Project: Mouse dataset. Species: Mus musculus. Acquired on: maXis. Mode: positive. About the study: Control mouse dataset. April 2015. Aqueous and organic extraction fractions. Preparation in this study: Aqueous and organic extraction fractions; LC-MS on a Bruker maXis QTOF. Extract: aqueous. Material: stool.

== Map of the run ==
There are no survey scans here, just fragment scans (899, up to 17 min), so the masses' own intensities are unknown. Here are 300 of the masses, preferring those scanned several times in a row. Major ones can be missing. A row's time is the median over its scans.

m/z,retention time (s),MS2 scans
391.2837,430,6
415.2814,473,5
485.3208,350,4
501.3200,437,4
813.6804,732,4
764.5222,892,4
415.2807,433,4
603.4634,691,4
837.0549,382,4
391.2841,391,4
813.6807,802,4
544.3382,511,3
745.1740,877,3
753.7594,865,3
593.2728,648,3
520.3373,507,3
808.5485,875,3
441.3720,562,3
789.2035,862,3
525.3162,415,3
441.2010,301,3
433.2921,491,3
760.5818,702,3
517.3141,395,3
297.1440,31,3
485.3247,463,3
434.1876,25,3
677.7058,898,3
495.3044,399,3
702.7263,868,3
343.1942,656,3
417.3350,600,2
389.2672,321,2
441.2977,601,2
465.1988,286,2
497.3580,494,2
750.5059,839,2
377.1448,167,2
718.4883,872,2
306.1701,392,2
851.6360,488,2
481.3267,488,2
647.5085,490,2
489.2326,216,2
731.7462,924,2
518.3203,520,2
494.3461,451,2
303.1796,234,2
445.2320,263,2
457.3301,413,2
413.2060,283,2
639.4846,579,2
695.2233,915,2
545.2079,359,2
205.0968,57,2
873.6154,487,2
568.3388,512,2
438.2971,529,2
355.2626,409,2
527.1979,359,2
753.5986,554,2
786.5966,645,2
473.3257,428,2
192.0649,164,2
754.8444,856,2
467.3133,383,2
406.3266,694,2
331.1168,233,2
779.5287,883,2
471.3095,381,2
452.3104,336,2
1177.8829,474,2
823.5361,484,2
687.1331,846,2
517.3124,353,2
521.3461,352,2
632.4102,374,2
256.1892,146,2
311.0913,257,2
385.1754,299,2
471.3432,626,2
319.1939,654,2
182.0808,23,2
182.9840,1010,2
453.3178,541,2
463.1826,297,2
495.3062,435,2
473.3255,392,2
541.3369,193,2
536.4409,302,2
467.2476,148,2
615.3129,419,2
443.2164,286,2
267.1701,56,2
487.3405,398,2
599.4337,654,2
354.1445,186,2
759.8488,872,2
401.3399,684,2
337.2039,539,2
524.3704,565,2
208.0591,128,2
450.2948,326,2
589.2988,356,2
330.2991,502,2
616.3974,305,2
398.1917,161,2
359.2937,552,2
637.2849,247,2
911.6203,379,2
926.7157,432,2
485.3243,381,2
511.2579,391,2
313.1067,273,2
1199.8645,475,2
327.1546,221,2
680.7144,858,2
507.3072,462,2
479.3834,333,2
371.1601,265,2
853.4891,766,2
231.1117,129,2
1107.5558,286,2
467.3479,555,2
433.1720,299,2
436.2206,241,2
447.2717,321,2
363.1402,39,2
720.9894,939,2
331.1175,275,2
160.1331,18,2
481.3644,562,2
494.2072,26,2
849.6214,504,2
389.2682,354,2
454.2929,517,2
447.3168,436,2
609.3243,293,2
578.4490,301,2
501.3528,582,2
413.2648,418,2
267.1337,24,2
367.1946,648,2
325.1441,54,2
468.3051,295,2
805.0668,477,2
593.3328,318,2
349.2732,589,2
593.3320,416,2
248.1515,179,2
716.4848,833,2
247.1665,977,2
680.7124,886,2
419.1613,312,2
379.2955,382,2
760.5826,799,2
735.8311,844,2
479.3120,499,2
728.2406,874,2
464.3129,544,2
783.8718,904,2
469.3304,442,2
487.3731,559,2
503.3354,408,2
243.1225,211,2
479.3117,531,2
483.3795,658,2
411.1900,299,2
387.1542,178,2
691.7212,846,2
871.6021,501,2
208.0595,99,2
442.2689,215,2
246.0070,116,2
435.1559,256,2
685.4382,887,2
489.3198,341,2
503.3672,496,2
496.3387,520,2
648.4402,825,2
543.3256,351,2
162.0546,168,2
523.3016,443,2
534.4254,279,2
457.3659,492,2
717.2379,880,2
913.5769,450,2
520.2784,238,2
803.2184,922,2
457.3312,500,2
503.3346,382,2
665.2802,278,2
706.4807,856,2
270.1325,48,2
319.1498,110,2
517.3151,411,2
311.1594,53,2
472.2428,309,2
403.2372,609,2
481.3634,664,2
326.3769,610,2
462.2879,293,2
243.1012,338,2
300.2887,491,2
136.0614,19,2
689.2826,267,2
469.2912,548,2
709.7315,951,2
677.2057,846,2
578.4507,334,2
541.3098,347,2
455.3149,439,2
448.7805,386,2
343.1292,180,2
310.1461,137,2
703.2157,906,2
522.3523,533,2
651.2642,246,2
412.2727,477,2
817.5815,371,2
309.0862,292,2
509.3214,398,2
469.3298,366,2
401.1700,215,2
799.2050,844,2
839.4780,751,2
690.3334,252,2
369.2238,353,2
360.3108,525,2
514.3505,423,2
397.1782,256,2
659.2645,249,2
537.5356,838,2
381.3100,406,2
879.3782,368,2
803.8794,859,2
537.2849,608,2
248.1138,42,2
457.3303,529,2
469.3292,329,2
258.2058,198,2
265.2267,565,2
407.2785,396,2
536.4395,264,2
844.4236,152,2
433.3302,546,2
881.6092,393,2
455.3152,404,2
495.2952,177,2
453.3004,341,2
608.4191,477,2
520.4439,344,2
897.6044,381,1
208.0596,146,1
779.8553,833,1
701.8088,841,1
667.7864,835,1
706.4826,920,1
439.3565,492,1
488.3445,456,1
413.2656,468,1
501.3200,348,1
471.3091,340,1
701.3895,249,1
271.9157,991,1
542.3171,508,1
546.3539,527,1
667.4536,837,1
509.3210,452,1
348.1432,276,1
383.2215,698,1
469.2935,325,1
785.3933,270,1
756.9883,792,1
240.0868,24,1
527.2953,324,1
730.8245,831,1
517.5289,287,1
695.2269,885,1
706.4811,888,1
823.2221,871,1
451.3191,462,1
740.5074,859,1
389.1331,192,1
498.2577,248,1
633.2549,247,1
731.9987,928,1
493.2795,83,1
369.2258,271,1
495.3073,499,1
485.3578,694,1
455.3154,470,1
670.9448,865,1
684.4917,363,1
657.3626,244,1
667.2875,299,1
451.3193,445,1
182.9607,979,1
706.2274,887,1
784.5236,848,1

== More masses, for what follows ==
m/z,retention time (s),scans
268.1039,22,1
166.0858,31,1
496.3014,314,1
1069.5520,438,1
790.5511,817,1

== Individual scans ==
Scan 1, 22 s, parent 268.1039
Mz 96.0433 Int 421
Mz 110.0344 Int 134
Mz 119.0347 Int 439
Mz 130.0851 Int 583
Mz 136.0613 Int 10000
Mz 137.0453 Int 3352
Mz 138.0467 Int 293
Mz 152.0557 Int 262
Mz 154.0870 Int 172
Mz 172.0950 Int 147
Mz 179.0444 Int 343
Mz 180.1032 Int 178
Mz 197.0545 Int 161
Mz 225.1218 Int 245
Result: [M+H]+ of C10H13N5O4, probably Adenosine, Nc1ncnc2c1ncn2C1OC(CO)C(O)C1O. Confidence 0.76. Likely class: Purine nucleosides.
Structure candidates for C10H13N5O4 [M+H]+, most likely first:
  Adenosine, Nc1ncnc2c1ncn2C1OC(CO)C(O)C1O (76%)
  none of these (24%)
Peaks:
  137.0453 = C5H5N4O+ (C5H9NO3 lost)
  136.0613 = C5H6N5+ protonated adenine
  130.0851 = C6H12NO2+ (C4H2N4O2 lost)
  119.0347 = C5H3N4+ (C5H11NO4 lost)
  96.0433 = C5H6NO+ (C5H8N4O3 lost)

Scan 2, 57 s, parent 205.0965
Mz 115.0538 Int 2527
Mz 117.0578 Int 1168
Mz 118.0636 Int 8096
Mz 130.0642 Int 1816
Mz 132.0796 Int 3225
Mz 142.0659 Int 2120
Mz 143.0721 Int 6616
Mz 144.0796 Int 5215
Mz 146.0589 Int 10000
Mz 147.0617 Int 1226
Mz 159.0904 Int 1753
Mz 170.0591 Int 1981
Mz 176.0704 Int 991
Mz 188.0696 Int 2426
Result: [M+H]+ of C11H12N2O2. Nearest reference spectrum Tryptophan, NC(Cc1c[nH]c2ccccc12)C(=O)O; the fit is partial, so an isomer is as likely. Class: Indoles and derivatives.
Peaks:
  188.0696 = C11H10NO2+ (NH3 lost)
  170.0591 = C11H8NO+ (H2O + NH3 lost)
  159.0904 = C10H11N2+ (CH2O2 lost)
  146.0589 = C9H8NO+ (C2H5NO lost)
  144.0796 = C10H10N+ (CH3NO2 lost)
  143.0721 = C10H9N+•
  132.0796 = C9H10N+ (C2H3NO2 lost)
  130.0642 = C9H8N+ (C2H5NO2 lost)
  118.0636 = C8H8N+ (C3H5NO2 lost)
  117.0578 = C8H7N+•
  115.0538 = C9H7+ (C2H6N2O2 lost)

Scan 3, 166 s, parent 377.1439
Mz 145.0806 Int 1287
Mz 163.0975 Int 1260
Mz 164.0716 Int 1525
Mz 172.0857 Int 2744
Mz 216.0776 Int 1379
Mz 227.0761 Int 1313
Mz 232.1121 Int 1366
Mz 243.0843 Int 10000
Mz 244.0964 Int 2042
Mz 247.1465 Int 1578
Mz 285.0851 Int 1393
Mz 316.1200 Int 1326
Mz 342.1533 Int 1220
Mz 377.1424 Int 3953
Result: Tentatively Riboflavin, Cc1cc2nc3c(=O)[nH]c(=O)nc-3n(CC(O)C(O)C(O)CO)c2cc1C (C17H20N4O6, [M+H]+). Confidence 0.56. Likely class: Pteridines and derivatives.
Structure candidates for C17H20N4O6 [M+H]+, most likely first:
  Riboflavin, Cc1cc2nc3c(=O)[nH]c(=O)nc-3n(CC(O)C(O)C(O)CO)c2cc1C (56%)
  Cc1ccc2c(nc3c(=O)[nH]c(=O)nc-3n2CC(O)C(O)C(O)CO)c1C (8%)
  none of these (36%)
Peaks:
  377.1424 = precursor
  285.0851 = C15H13N2O4+ (C2H8N2O2 lost)
  244.0964 = C14H14NO3+ (C3H7N3O3 lost)
  243.0843 = C11H15O6+ (C6H6N4 lost)
  227.0761 = C8H11N4O4+ (C9H10O2 lost)
  216.0776 = C13H12O3+•
  172.0857 = C10H10N3+
  163.0975 = C8H11N4+

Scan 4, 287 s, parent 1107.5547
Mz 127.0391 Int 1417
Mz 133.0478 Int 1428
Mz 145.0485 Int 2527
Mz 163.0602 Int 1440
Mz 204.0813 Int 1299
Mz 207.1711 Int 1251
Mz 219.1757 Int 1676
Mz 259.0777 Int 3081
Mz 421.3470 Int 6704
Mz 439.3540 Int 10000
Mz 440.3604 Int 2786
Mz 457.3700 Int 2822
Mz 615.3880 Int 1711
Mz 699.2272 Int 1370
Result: Tentatively Soyasaponin A2, CC1(C)CC2C3=CCC4C5(C)CCC(OC6OC(C(=O)O)C(O)C(O)C6OC6OC(CO)C(O)C(O)C6O)C(C)(CO)C5CCC4(C)C3(C)CCC2(C)C(OC2OCC(O)C(OC3OC(CO)C(O)C(O)C3O)C2O)C1O or a related isomer (C53H86O24, [M+H]+). Confidence 0.55.
Peaks:
  699.2272 = C28H43O20+
  440.3604 = C30H48O2+•
  439.3540 = C30H47O2+
  163.0602 = C6H11O5+
  145.0485 = C6H9O4+
  133.0478 = C5H9O4+
  127.0391 = C6H7O3+

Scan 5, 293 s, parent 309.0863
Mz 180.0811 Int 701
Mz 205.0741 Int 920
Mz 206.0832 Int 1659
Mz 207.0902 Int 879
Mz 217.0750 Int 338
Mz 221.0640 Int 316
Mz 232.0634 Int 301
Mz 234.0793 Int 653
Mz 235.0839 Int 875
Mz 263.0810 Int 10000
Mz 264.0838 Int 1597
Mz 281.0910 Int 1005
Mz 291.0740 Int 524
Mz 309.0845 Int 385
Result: [M+H]+ of C17H12N2O4, probably Flazin, O=C(O)c1cc2c([nH]c3ccccc32)c(-c2ccc(CO)o2)n1. Confidence 0.81. Likely class: Harmala alkaloids.
Structure candidates for C17H12N2O4 [M+H]+, most likely first:
  Flazin, O=C(O)c1cc2c([nH]c3ccccc32)c(-c2ccc(CO)o2)n1 (81%)
  none of these (19%)
Peaks:
  309.0845 = precursor
  291.0740 = C17H11N2O3+ (H2O lost)
  281.0910 = C16H13N2O3+ (CO lost)
  263.0810 = C16H11N2O2+ (CH2O2 lost)
  235.0839 = C15H11N2O+ (C2H2O3 lost)
  207.0902 = C14H11N2+ (C3H2O4 lost)
  206.0832 = C14H10N2+•
  205.0741 = C14H9N2+ (C3H4O4 lost)
  180.0811 = C13H10N+ (C4H3NO4 lost)

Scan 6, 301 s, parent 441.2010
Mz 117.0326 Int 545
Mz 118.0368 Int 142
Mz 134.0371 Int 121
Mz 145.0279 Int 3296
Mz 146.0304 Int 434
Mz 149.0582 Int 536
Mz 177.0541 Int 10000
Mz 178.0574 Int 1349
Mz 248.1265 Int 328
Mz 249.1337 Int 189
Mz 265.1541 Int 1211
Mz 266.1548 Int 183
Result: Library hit: Diferuloyl putrescine; C24H28N2O6; [M+H]+; c1(O)ccc(C=CC(=O)NCCCCNC(=O)C=Cc2ccc(O)c(OC)c2)cc1OC. Class: Benzenoids / Phenols.
Peaks:
  265.1541 = C14H21N2O3+ (*NCCCCNC(=O)C=Cc1ccc(O)c(OC)c1)
  249.1337 = C11H21O6+ (C13H8N2 lost)
  248.1265 = C14H18NO3+ (*CCCCNC(=O)C=Cc1ccc(O)c(OC)c1)
  177.0541 = C10H9O3+ feruloyl acylium
  149.0582 = C9H9O2+ (*C=Cc1ccc(O)c(OC)c1)
  145.0279 = C9H5O2+
  117.0326 = C8H5O+

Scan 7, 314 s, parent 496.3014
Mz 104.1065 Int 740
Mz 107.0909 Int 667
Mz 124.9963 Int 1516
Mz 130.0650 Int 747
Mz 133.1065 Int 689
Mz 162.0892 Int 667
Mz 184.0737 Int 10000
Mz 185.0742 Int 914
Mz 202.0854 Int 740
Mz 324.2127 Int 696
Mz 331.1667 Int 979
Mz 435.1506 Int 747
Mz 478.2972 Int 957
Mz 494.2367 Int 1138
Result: A weak lead: PC 15:0, C23H46NO8P, [M+H]+. Confidence 0.64.
Peaks:
  202.0854 = C12H12NO2+
  162.0892 = C10H12NO+
  130.0650 = C9H8N+
  104.1065 = C5H14NO+

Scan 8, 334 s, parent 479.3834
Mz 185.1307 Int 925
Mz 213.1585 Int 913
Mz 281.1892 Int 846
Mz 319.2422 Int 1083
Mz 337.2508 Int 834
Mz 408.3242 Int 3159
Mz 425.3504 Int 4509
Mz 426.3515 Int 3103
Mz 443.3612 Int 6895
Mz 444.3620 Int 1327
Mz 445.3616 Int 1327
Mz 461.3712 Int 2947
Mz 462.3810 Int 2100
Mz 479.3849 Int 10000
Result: Likely Putrescine-CA, CC(CCC(=O)NCCCCN)C1CCC2C3C(O)CC4CC(O)CCC4(C)C3CC(O)C12C or a close isomer (C28H50N2O4, [M+H]+). Confidence 0.84. Likely class: Steroids and steroid derivatives.
Structure candidates for C28H50N2O4 [M+H]+, most likely first:
  Putrescine-CA, CC(CCC(=O)NCCCCN)C1CCC2C3C(O)CC4CC(O)CCC4(C)C3CC(O)C12C (46%)
  CC(CCC(=O)NCCCCN)C1CCC2C3C(O)C(O)C4CC(O)CCC4(C)C3CCC12C (in silico) (3%)
  none of these (51%)
Peaks:
  479.3849 = precursor
  462.3810 = C28H50N2O3+•
  461.3712 = C28H49N2O3+ (H2O lost)
  443.3612 = C28H47N2O2+ (2 H2O lost)
  425.3504 = C28H45N2O+ (3 H2O lost)
  408.3242 = C28H42NO+
  213.1585 = C11H21N2O2+
  185.1307 = C14H17+

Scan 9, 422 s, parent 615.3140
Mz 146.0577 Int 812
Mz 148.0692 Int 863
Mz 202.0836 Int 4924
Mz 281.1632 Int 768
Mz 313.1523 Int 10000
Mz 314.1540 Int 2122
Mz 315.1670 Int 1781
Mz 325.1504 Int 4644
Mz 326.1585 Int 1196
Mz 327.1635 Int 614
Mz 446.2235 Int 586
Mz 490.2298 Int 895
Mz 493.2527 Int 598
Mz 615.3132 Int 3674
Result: Tentatively Urobilinogen, CCC1=C(C)C(Cc2[nH]c(Cc3[nH]c(CC4NC(=O)C(C)=C4CC)c(C)c3CCC(=O)O)c(CCC(=O)O)c2C)NC1=O (C33H44N4O6, [M+Na]+). Confidence 0.54. Likely class: Tetrapyrroles and derivatives.
Structure candidates for C33H44N4O6 [M+Na]+, most likely first:
  Urobilinogen, CCC1=C(C)C(Cc2[nH]c(Cc3[nH]c(CC4NC(=O)C(C)=C4CC)c(C)c3CCC(=O)O)c(CCC(=O)O)c2C)NC1=O (54%)
  CCC1=C(C)C(Cc2[nH]c(Cc3[nH]c(CC4NC(=O)C(CC)=C4C)c(C)c3CCC(=O)O)c(CCC(=O)O)c2C)NC1=O (16%)
  none of these (30%)

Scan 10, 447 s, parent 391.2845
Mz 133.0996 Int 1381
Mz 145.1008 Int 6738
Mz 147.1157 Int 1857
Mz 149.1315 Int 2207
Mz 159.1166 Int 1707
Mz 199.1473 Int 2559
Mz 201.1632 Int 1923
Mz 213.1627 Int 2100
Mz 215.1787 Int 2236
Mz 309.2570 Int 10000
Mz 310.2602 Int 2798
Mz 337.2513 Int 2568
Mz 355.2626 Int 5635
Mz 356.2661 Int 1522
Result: Putatively 12-Ketolithocholic acid (C24H38O4, [M+H]+): CC(CCC(=O)O)C1CCC2C3CCC4CC(O)CCC4(C)C3CC(=O)C12C. Class: Lipids and lipid-like molecules / Steroids and steroid derivatives.
Peaks:
  355.2626 = C24H35O2+ (2 H2O lost)
  337.2513 = C24H33O+ (3 H2O lost)
  309.2570 = C23H33+
  215.1787 = C16H23+ (C8H16O4 lost)
  213.1627 = C16H21+ (C8H18O4 lost)
  201.1632 = C15H21+ (C9H18O4 lost)
  199.1473 = C15H19+ (C9H20O4 lost)
  159.1166 = C12H15+
  149.1315 = C11H17+
  147.1157 = C11H15+
  145.1008 = C11H13+
  133.0996 = C10H13+

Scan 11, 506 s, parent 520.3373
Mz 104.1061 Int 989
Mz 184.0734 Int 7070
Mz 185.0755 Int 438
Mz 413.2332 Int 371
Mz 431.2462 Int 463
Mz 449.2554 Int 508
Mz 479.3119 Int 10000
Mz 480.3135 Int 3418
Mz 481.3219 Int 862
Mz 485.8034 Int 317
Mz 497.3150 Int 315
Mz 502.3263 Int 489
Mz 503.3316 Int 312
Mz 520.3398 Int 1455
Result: [M+H]+ of LPC 18:2, C26H50NO7P (rule-based lipid annotation).
Peaks:
  520.3398 = precursor
  502.3263 = C26H49NO6P+ (H2O lost)
  479.3119 = C24H48O7P+ (C2H3N lost)
  104.1061 = C5H14NO+

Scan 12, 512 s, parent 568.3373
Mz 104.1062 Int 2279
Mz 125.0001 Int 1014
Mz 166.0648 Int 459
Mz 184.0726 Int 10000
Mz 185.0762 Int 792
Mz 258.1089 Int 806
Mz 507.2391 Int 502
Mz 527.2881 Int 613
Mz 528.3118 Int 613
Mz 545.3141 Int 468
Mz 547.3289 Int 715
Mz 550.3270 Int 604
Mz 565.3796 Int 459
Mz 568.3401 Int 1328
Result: Likely the lipid LPC 22:6 (C30H50NO7P, [M+H]+). Confidence 0.74.
Peaks:
  568.3401 = precursor
  550.3270 = C30H49NO6P+ (H2O lost)
  258.1089 = C8H21NO6P+
  184.0726 = C5H15NO4P+
  166.0648 = C12H8N+
  125.0001 = C2H6O4P+
  104.1062 = C5H14NO+

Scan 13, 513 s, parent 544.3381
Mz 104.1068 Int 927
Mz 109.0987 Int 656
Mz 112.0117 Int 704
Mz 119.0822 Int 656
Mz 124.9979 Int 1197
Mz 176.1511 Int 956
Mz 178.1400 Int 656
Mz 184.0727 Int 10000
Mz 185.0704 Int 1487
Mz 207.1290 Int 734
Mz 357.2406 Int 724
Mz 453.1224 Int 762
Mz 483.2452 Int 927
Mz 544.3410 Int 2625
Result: LPC 20:4, C28H50NO7P, [M+H]+; lysophosphatidylcholine by its class-specific fragments.
Peaks:
  544.3410 = precursor
  184.0727 = C5H15NO4P+
  124.9979 = C2H6O4P+
  104.1068 = C5H14NO+

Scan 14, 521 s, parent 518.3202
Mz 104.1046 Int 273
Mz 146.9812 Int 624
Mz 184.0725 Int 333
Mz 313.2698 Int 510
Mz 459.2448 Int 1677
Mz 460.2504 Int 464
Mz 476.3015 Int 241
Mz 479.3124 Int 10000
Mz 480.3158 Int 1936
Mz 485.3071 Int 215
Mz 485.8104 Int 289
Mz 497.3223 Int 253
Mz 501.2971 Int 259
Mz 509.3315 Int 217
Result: Likely the lipid LPC 16:0 (C24H50NO7P, [M+Na]+). Confidence 0.72.
Peaks:
  479.3124 = C24H48O7P+ (H2NNa lost)
  459.2448 = C21H41NaO7P+ (C3H9N lost)
  313.2698 = C19H37O3+
  146.9812 = C2H5NaO4P+

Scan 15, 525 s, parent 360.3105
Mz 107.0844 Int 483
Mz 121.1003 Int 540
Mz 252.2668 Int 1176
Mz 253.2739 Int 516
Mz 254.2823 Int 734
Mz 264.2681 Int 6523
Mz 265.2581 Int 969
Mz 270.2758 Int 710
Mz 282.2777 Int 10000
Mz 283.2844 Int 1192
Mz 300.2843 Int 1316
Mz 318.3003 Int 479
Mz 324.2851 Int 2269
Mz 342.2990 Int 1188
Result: A weak lead: Cer 20:0;O3, C20H41NO4, [M+H]+. Confidence 0.66.
Peaks:
  342.2990 = C20H40NO3+ (H2O lost)
  318.3003 = C18H40NO3+ (C2H2O lost)
  282.2777 = C18H36NO+ (C2H6O3 lost)
  270.2758 = C17H36NO+ (C3H6O3 lost)
  264.2681 = C18H34N+
  254.2823 = C17H36N+ (C3H6O4 lost)
  252.2668 = C17H34N+ (C3H8O4 lost)
  121.1003 = C9H13+
  107.0844 = C8H11+

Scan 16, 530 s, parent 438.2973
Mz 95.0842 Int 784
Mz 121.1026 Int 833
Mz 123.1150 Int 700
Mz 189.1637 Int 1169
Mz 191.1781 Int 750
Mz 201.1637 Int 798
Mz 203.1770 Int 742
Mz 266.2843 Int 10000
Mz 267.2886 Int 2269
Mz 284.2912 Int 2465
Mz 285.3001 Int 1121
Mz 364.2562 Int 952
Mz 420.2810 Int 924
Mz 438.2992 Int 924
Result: Likely the lipid LPE O-16:1 (C21H44NO6P, [M+H]+). Confidence 0.83.
Peaks:
  438.2992 = precursor
  284.2912 = C18H38NO+ (C3H7O5P lost)
  266.2843 = C18H36N+ (C3H9O6P lost)
  203.1770 = C15H23+
  201.1637 = C15H21+
  191.1781 = C14H23+
  189.1637 = C14H21+
  123.1150 = C9H15+
  95.0842 = C7H11+

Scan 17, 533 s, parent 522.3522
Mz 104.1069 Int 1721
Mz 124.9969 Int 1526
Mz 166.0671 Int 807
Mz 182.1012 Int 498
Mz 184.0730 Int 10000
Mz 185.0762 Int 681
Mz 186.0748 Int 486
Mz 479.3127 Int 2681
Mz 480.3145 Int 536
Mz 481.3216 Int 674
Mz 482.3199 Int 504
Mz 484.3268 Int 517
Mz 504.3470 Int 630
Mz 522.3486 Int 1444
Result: Level 3: LPC 18:1 | C26H52NO7P | [M+H]+. The chain is known only by its carbons and double bonds.
Peaks:
  522.3486 = precursor
  482.3199 = C23H49NO7P+ (C3H4 lost)
  479.3127 = C24H48O7P+ (C2H5N lost)
  184.0730 = C5H15NO4P+
  104.1069 = C5H14NO+

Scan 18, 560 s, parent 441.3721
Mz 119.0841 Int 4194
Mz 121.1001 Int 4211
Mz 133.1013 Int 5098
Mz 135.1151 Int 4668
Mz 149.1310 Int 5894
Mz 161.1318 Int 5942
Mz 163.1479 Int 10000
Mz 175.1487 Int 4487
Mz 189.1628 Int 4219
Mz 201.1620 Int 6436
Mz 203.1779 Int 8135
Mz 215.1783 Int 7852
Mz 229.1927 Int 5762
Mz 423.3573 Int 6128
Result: C30H48O2, seen as [M+H]+. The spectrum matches Soyaspongenol C, CC1(C)C=CC2(C)CCC3(C)C(=CCC4C5(C)CCC(O)C(C)(CO)C5CCC43C)C2C1 (MSI level 2). Class: Lipids and lipid-like molecules > Prenol lipids.
Peaks:
  423.3573 = C30H47O+ (H2O lost)
  229.1927 = C17H25+
  215.1783 = C16H23+
  203.1779 = C15H23+
  201.1620 = C15H21+
  189.1628 = C14H21+
  163.1479 = C12H19+
  161.1318 = C12H17+
  149.1310 = C11H17+
  135.1151 = C10H15+
  133.1013 = C10H13+
  121.1001 = C9H13+
  119.0841 = C9H11+

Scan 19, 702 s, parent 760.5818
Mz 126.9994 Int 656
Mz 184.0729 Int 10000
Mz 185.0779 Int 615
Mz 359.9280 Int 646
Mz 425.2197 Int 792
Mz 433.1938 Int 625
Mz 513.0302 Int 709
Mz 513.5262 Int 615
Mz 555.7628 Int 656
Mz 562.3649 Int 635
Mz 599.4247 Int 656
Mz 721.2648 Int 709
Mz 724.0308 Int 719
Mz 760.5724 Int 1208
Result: Level 3: PC 34:1 | C42H82NO8P | [M+H]+. Sum composition; the individual chains are not resolved.
Peaks:
  760.5724 = precursor
  184.0729 = C5H15NO4P+

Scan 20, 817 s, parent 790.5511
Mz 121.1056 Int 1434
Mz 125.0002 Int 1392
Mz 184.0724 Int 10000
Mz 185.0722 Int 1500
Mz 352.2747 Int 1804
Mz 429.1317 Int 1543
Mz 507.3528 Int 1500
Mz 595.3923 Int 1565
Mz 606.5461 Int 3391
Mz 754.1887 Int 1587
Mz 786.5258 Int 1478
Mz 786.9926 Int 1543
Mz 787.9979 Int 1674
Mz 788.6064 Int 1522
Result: A weak lead: PC 34:2;O2, C42H80NO10P, [M+H]+. This scan alone may not settle the call. Confidence 0.59.
Peaks:
  595.3923 = C30H60O9P+ (C12H21NO lost)
  184.0724 = C5H15NO4P+
  125.0002 = C2H6O4P+

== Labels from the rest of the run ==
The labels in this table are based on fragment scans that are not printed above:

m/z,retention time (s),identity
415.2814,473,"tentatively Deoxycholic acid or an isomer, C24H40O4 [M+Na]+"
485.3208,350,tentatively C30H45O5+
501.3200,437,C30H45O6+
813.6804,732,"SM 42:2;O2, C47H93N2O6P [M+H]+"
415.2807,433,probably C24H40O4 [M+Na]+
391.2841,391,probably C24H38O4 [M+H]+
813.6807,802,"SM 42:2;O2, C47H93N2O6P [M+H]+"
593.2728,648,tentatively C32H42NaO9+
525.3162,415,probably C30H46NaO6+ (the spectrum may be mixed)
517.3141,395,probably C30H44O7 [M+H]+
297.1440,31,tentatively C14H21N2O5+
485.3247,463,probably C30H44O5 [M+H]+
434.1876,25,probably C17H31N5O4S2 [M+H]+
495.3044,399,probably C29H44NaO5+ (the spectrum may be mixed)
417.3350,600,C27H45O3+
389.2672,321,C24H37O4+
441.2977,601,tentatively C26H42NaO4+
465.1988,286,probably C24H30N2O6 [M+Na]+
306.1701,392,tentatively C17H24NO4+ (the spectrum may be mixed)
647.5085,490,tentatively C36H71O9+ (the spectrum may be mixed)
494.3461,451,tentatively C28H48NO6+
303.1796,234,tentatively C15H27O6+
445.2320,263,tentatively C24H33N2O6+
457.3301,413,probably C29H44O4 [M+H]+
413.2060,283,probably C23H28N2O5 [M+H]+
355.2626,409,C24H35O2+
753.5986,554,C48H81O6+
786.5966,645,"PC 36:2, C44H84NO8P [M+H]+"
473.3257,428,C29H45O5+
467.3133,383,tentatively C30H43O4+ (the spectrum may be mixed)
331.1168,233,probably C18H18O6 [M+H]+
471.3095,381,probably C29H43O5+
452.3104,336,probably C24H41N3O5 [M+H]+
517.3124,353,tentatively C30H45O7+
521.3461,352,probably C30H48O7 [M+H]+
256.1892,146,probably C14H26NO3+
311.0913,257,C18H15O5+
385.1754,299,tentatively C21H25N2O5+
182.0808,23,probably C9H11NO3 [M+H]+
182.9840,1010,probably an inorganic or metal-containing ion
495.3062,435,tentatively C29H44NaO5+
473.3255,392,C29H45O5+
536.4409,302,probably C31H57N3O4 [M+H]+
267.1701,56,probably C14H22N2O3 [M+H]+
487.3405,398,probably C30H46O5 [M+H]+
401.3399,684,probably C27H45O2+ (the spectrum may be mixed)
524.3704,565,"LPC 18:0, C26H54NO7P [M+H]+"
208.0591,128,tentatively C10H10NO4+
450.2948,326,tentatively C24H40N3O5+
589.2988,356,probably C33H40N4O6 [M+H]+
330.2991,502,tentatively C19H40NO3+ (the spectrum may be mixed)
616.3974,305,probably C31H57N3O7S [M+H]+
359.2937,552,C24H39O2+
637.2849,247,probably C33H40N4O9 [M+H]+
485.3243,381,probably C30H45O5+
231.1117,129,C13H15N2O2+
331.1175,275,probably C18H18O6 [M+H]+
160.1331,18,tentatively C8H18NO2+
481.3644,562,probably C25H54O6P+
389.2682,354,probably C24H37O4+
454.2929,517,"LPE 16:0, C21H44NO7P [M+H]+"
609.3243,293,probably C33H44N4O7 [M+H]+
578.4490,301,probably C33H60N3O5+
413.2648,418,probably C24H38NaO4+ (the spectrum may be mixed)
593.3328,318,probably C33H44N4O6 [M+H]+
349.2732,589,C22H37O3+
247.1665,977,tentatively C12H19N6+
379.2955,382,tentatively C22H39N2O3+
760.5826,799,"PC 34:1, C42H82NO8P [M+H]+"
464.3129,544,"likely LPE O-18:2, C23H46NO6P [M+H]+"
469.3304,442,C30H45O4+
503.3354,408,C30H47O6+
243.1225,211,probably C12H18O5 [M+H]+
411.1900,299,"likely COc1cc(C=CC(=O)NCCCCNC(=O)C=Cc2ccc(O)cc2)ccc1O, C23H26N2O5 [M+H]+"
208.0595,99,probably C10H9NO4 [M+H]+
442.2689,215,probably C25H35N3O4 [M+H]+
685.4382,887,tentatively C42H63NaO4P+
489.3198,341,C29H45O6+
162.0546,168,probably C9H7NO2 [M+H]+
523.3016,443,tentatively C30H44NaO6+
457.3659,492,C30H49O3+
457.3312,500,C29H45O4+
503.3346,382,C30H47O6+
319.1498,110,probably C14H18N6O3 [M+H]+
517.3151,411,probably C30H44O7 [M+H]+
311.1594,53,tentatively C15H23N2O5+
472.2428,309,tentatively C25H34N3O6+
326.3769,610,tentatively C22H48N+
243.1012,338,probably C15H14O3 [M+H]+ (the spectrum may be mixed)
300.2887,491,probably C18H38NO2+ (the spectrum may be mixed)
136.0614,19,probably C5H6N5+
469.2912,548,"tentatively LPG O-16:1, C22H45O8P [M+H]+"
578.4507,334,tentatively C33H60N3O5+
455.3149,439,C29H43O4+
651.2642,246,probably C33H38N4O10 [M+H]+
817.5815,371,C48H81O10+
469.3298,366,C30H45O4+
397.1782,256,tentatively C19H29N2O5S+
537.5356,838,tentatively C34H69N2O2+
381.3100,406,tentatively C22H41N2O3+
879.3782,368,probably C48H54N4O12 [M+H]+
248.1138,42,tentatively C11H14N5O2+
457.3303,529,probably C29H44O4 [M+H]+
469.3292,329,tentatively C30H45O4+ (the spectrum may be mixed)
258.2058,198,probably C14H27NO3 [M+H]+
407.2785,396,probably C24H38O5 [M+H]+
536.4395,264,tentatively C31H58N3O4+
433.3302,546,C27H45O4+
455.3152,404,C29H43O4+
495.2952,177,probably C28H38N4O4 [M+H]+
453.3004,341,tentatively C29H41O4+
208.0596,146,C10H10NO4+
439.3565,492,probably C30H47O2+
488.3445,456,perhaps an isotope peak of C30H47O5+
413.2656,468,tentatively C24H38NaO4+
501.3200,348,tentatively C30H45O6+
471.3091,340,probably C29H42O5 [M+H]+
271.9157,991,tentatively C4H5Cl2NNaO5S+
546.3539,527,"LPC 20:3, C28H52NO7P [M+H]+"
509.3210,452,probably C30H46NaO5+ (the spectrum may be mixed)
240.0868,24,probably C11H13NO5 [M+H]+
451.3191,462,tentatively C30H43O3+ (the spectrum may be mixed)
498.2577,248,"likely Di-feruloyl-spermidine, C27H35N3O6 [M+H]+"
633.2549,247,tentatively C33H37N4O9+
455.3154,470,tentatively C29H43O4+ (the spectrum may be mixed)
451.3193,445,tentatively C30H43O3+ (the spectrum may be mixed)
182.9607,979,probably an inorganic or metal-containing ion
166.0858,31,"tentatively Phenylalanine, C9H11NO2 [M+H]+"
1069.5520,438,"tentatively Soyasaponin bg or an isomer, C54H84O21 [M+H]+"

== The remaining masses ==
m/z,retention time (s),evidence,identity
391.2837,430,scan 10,"putatively 12-Ketolithocholic acid, C24H38O4 [M+H]+"
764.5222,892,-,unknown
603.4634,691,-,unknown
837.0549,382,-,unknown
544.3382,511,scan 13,"LPC 20:4, C28H50NO7P [M+H]+"
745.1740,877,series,"probably an ethoxylated polymer, in a series 44.026 Da apart in neutral mass"
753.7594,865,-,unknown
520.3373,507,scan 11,"LPC 18:2, C26H50NO7P [M+H]+"
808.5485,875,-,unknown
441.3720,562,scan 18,"putatively Soyaspongenol C, C30H48O2 [M+H]+"
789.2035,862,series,"probably an ethoxylated polymer, in a series 44.026 Da apart in neutral mass"
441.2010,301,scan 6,"putatively Diferuloyl putrescine, C24H28N2O6 [M+H]+"
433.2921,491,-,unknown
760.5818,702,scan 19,"PC 34:1, C42H82NO8P [M+H]+"
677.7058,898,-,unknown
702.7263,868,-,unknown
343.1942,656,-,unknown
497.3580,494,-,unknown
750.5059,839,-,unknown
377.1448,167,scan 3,"tentatively Riboflavin, C17H20N4O6 [M+H]+"
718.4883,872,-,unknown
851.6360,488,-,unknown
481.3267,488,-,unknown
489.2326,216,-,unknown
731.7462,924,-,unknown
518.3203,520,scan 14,"likely LPC 16:0, C24H50NO7P [M+Na]+"
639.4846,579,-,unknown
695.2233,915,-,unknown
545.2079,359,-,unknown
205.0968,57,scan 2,"tentatively Tryptophan or an isomer, C11H12N2O2 [M+H]+"
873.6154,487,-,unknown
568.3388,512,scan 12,"likely LPC 22:6, C30H50NO7P [M+H]+"
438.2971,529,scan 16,"likely LPE O-16:1, C21H44NO6P [M+H]+"
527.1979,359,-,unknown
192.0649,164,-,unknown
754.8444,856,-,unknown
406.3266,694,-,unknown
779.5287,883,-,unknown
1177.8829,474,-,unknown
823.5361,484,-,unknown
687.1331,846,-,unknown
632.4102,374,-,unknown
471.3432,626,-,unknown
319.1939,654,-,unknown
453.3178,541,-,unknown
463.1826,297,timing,probably [M+Na]+ of the molecule that gives 441.2010 (putatively Diferuloyl putrescine)
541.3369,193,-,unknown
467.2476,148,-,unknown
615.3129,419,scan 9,"tentatively Urobilinogen, C33H44N4O6 [M+Na]+"
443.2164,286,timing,probably [M+H]+ of the molecule that gives 465.1988 (C24H30N2O6)
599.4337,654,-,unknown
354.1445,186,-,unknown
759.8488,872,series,"probably an ethoxylated polymer, in a series 44.026 Da apart in neutral mass"
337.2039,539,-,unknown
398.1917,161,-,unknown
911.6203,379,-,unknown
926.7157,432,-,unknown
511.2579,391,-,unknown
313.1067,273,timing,probably [M+H-H2O]+ of the molecule that gives 331.1175 (C18H18O6)
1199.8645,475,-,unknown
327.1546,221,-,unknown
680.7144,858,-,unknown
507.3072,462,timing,probably [M+Na]+ of the molecule that gives 485.3247 (C30H44O5)
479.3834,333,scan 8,"likely Putrescine-CA or an isomer, C28H50N2O4 [M+H]+"
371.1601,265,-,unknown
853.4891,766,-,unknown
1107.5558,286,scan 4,"tentatively Soyasaponin A2 or an isomer, C53H86O24 [M+H]+"
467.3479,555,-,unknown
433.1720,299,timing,probably [M+Na]+ of the molecule that gives 411.1900 (C23H26N2O5)
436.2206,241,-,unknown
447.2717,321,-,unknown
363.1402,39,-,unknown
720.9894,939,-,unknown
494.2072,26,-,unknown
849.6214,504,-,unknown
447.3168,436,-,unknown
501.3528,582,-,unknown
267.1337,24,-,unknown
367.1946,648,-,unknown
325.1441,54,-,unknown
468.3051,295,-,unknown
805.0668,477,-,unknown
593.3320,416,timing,probably [M+H]+ of the molecule that gives 615.3129 (tentatively Urobilinogen)
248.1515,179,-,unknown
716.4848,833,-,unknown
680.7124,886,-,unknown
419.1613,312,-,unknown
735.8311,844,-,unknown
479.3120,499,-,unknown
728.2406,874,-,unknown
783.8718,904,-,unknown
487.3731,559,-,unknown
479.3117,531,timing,probably [M+Na]+ of the molecule that gives 457.3303 (C29H44O4)
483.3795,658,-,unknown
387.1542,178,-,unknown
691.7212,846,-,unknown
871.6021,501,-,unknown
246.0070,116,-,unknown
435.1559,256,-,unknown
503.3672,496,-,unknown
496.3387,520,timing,probably [M+H]+ of the molecule that gives 518.3203 (likely LPC 16:0)
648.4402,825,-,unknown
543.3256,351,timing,probably [M+Na]+ of the molecule that gives 521.3461 (C30H48O7)
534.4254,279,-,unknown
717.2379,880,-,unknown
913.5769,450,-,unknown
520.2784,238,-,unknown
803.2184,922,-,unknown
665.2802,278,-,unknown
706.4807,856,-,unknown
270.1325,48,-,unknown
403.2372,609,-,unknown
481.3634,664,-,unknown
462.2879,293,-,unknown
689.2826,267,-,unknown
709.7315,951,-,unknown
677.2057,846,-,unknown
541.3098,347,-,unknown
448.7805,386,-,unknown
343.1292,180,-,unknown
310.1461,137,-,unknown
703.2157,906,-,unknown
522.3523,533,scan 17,"LPC 18:1, C26H52NO7P [M+H]+"
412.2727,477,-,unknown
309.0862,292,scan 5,"likely Flazin, C17H12N2O4 [M+H]+"
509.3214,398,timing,probably [M+Na]+ of the molecule that gives 487.3405 (C30H46O5)
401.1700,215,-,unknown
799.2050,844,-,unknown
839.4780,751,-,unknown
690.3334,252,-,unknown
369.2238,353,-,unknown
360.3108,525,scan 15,"tentatively Cer 20:0;O3, C20H41NO4 [M+H]+"
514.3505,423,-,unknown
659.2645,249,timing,probably [M+Na]+ of the molecule that gives 637.2849 (C33H40N4O9)
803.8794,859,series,"probably an ethoxylated polymer, in a series 44.026 Da apart in neutral mass"
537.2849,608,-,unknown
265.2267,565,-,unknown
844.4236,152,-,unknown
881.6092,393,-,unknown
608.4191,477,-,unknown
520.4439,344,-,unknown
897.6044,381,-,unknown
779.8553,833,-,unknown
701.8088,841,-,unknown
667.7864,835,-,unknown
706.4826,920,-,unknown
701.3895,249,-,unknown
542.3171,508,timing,probably [M+Na]+ of the molecule that gives 520.3373 (LPC 18:2)
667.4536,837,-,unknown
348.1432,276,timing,probably [M+NH4]+ of the molecule that gives 331.1175 (C18H18O6)
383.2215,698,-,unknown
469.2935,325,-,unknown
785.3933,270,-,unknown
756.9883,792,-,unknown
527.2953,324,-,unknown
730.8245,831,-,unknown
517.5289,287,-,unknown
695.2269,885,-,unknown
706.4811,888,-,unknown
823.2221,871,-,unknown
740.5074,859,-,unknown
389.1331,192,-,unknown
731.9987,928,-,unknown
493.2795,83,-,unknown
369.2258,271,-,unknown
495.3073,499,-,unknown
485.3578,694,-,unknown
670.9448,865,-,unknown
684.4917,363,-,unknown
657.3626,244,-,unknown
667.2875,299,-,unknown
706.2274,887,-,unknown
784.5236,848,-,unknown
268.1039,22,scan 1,"likely Adenosine, C10H13N5O4 [M+H]+"
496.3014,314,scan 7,"tentatively PC 15:0, C23H46NO8P [M+H]+"
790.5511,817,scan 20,"tentatively PC 34:2;O2, C42H80NO10P [M+H]+"

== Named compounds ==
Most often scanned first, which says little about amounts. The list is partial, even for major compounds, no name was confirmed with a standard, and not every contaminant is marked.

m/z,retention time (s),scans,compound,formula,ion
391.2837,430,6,putatively 12-Ketolithocholic acid,C24H38O4,[M+H]+
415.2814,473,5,tentatively Deoxycholic acid or an isomer,C24H40O4,[M+Na]+
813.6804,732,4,SM 42:2;O2,C47H93N2O6P,[M+H]+
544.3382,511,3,LPC 20:4,C28H50NO7P,[M+H]+
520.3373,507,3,LPC 18:2,C26H50NO7P,[M+H]+
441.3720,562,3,putatively Soyaspongenol C,C30H48O2,[M+H]+
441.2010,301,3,putatively Diferuloyl putrescine,C24H28N2O6,[M+H]+
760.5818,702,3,PC 34:1,C42H82NO8P,[M+H]+
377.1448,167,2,tentatively Riboflavin,C17H20N4O6,[M+H]+
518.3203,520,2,likely LPC 16:0,C24H50NO7P,[M+Na]+
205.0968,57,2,tentatively Tryptophan or an isomer,C11H12N2O2,[M+H]+
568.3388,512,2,likely LPC 22:6,C30H50NO7P,[M+H]+
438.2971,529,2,likely LPE O-16:1,C21H44NO6P,[M+H]+
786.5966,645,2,PC 36:2,C44H84NO8P,[M+H]+
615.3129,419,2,tentatively Urobilinogen,C33H44N4O6,[M+Na]+
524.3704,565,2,LPC 18:0,C26H54NO7P,[M+H]+
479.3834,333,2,likely Putrescine-CA or an isomer,C28H50N2O4,[M+H]+
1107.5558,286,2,tentatively Soyasaponin A2 or an isomer,C53H86O24,[M+H]+
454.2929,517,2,LPE 16:0,C21H44NO7P,[M+H]+
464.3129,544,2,likely LPE O-18:2,C23H46NO6P,[M+H]+
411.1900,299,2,likely COc1cc(C=CC(=O)NCCCCNC(=O)C=Cc2ccc(O)cc2)ccc1O,C23H26N2O5,[M+H]+
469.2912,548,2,tentatively LPG O-16:1,C22H45O8P,[M+H]+
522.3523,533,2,LPC 18:1,C26H52NO7P,[M+H]+
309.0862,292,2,likely Flazin,C17H12N2O4,[M+H]+
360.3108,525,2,tentatively Cer 20:0;O3,C20H41NO4,[M+H]+
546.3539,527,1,LPC 20:3,C28H52NO7P,[M+H]+
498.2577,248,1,likely Di-feruloyl-spermidine,C27H35N3O6,[M+H]+
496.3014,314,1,tentatively PC 15:0,C23H46NO8P,[M+H]+
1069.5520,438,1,tentatively Soyasaponin bg or an isomer,C54H84O21,[M+H]+
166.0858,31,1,tentatively Phenylalanine,C9H11NO2,[M+H]+
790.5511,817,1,tentatively PC 34:2;O2,C42H80NO10P,[M+H]+
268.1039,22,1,likely Adenosine,C10H13N5O4,[M+H]+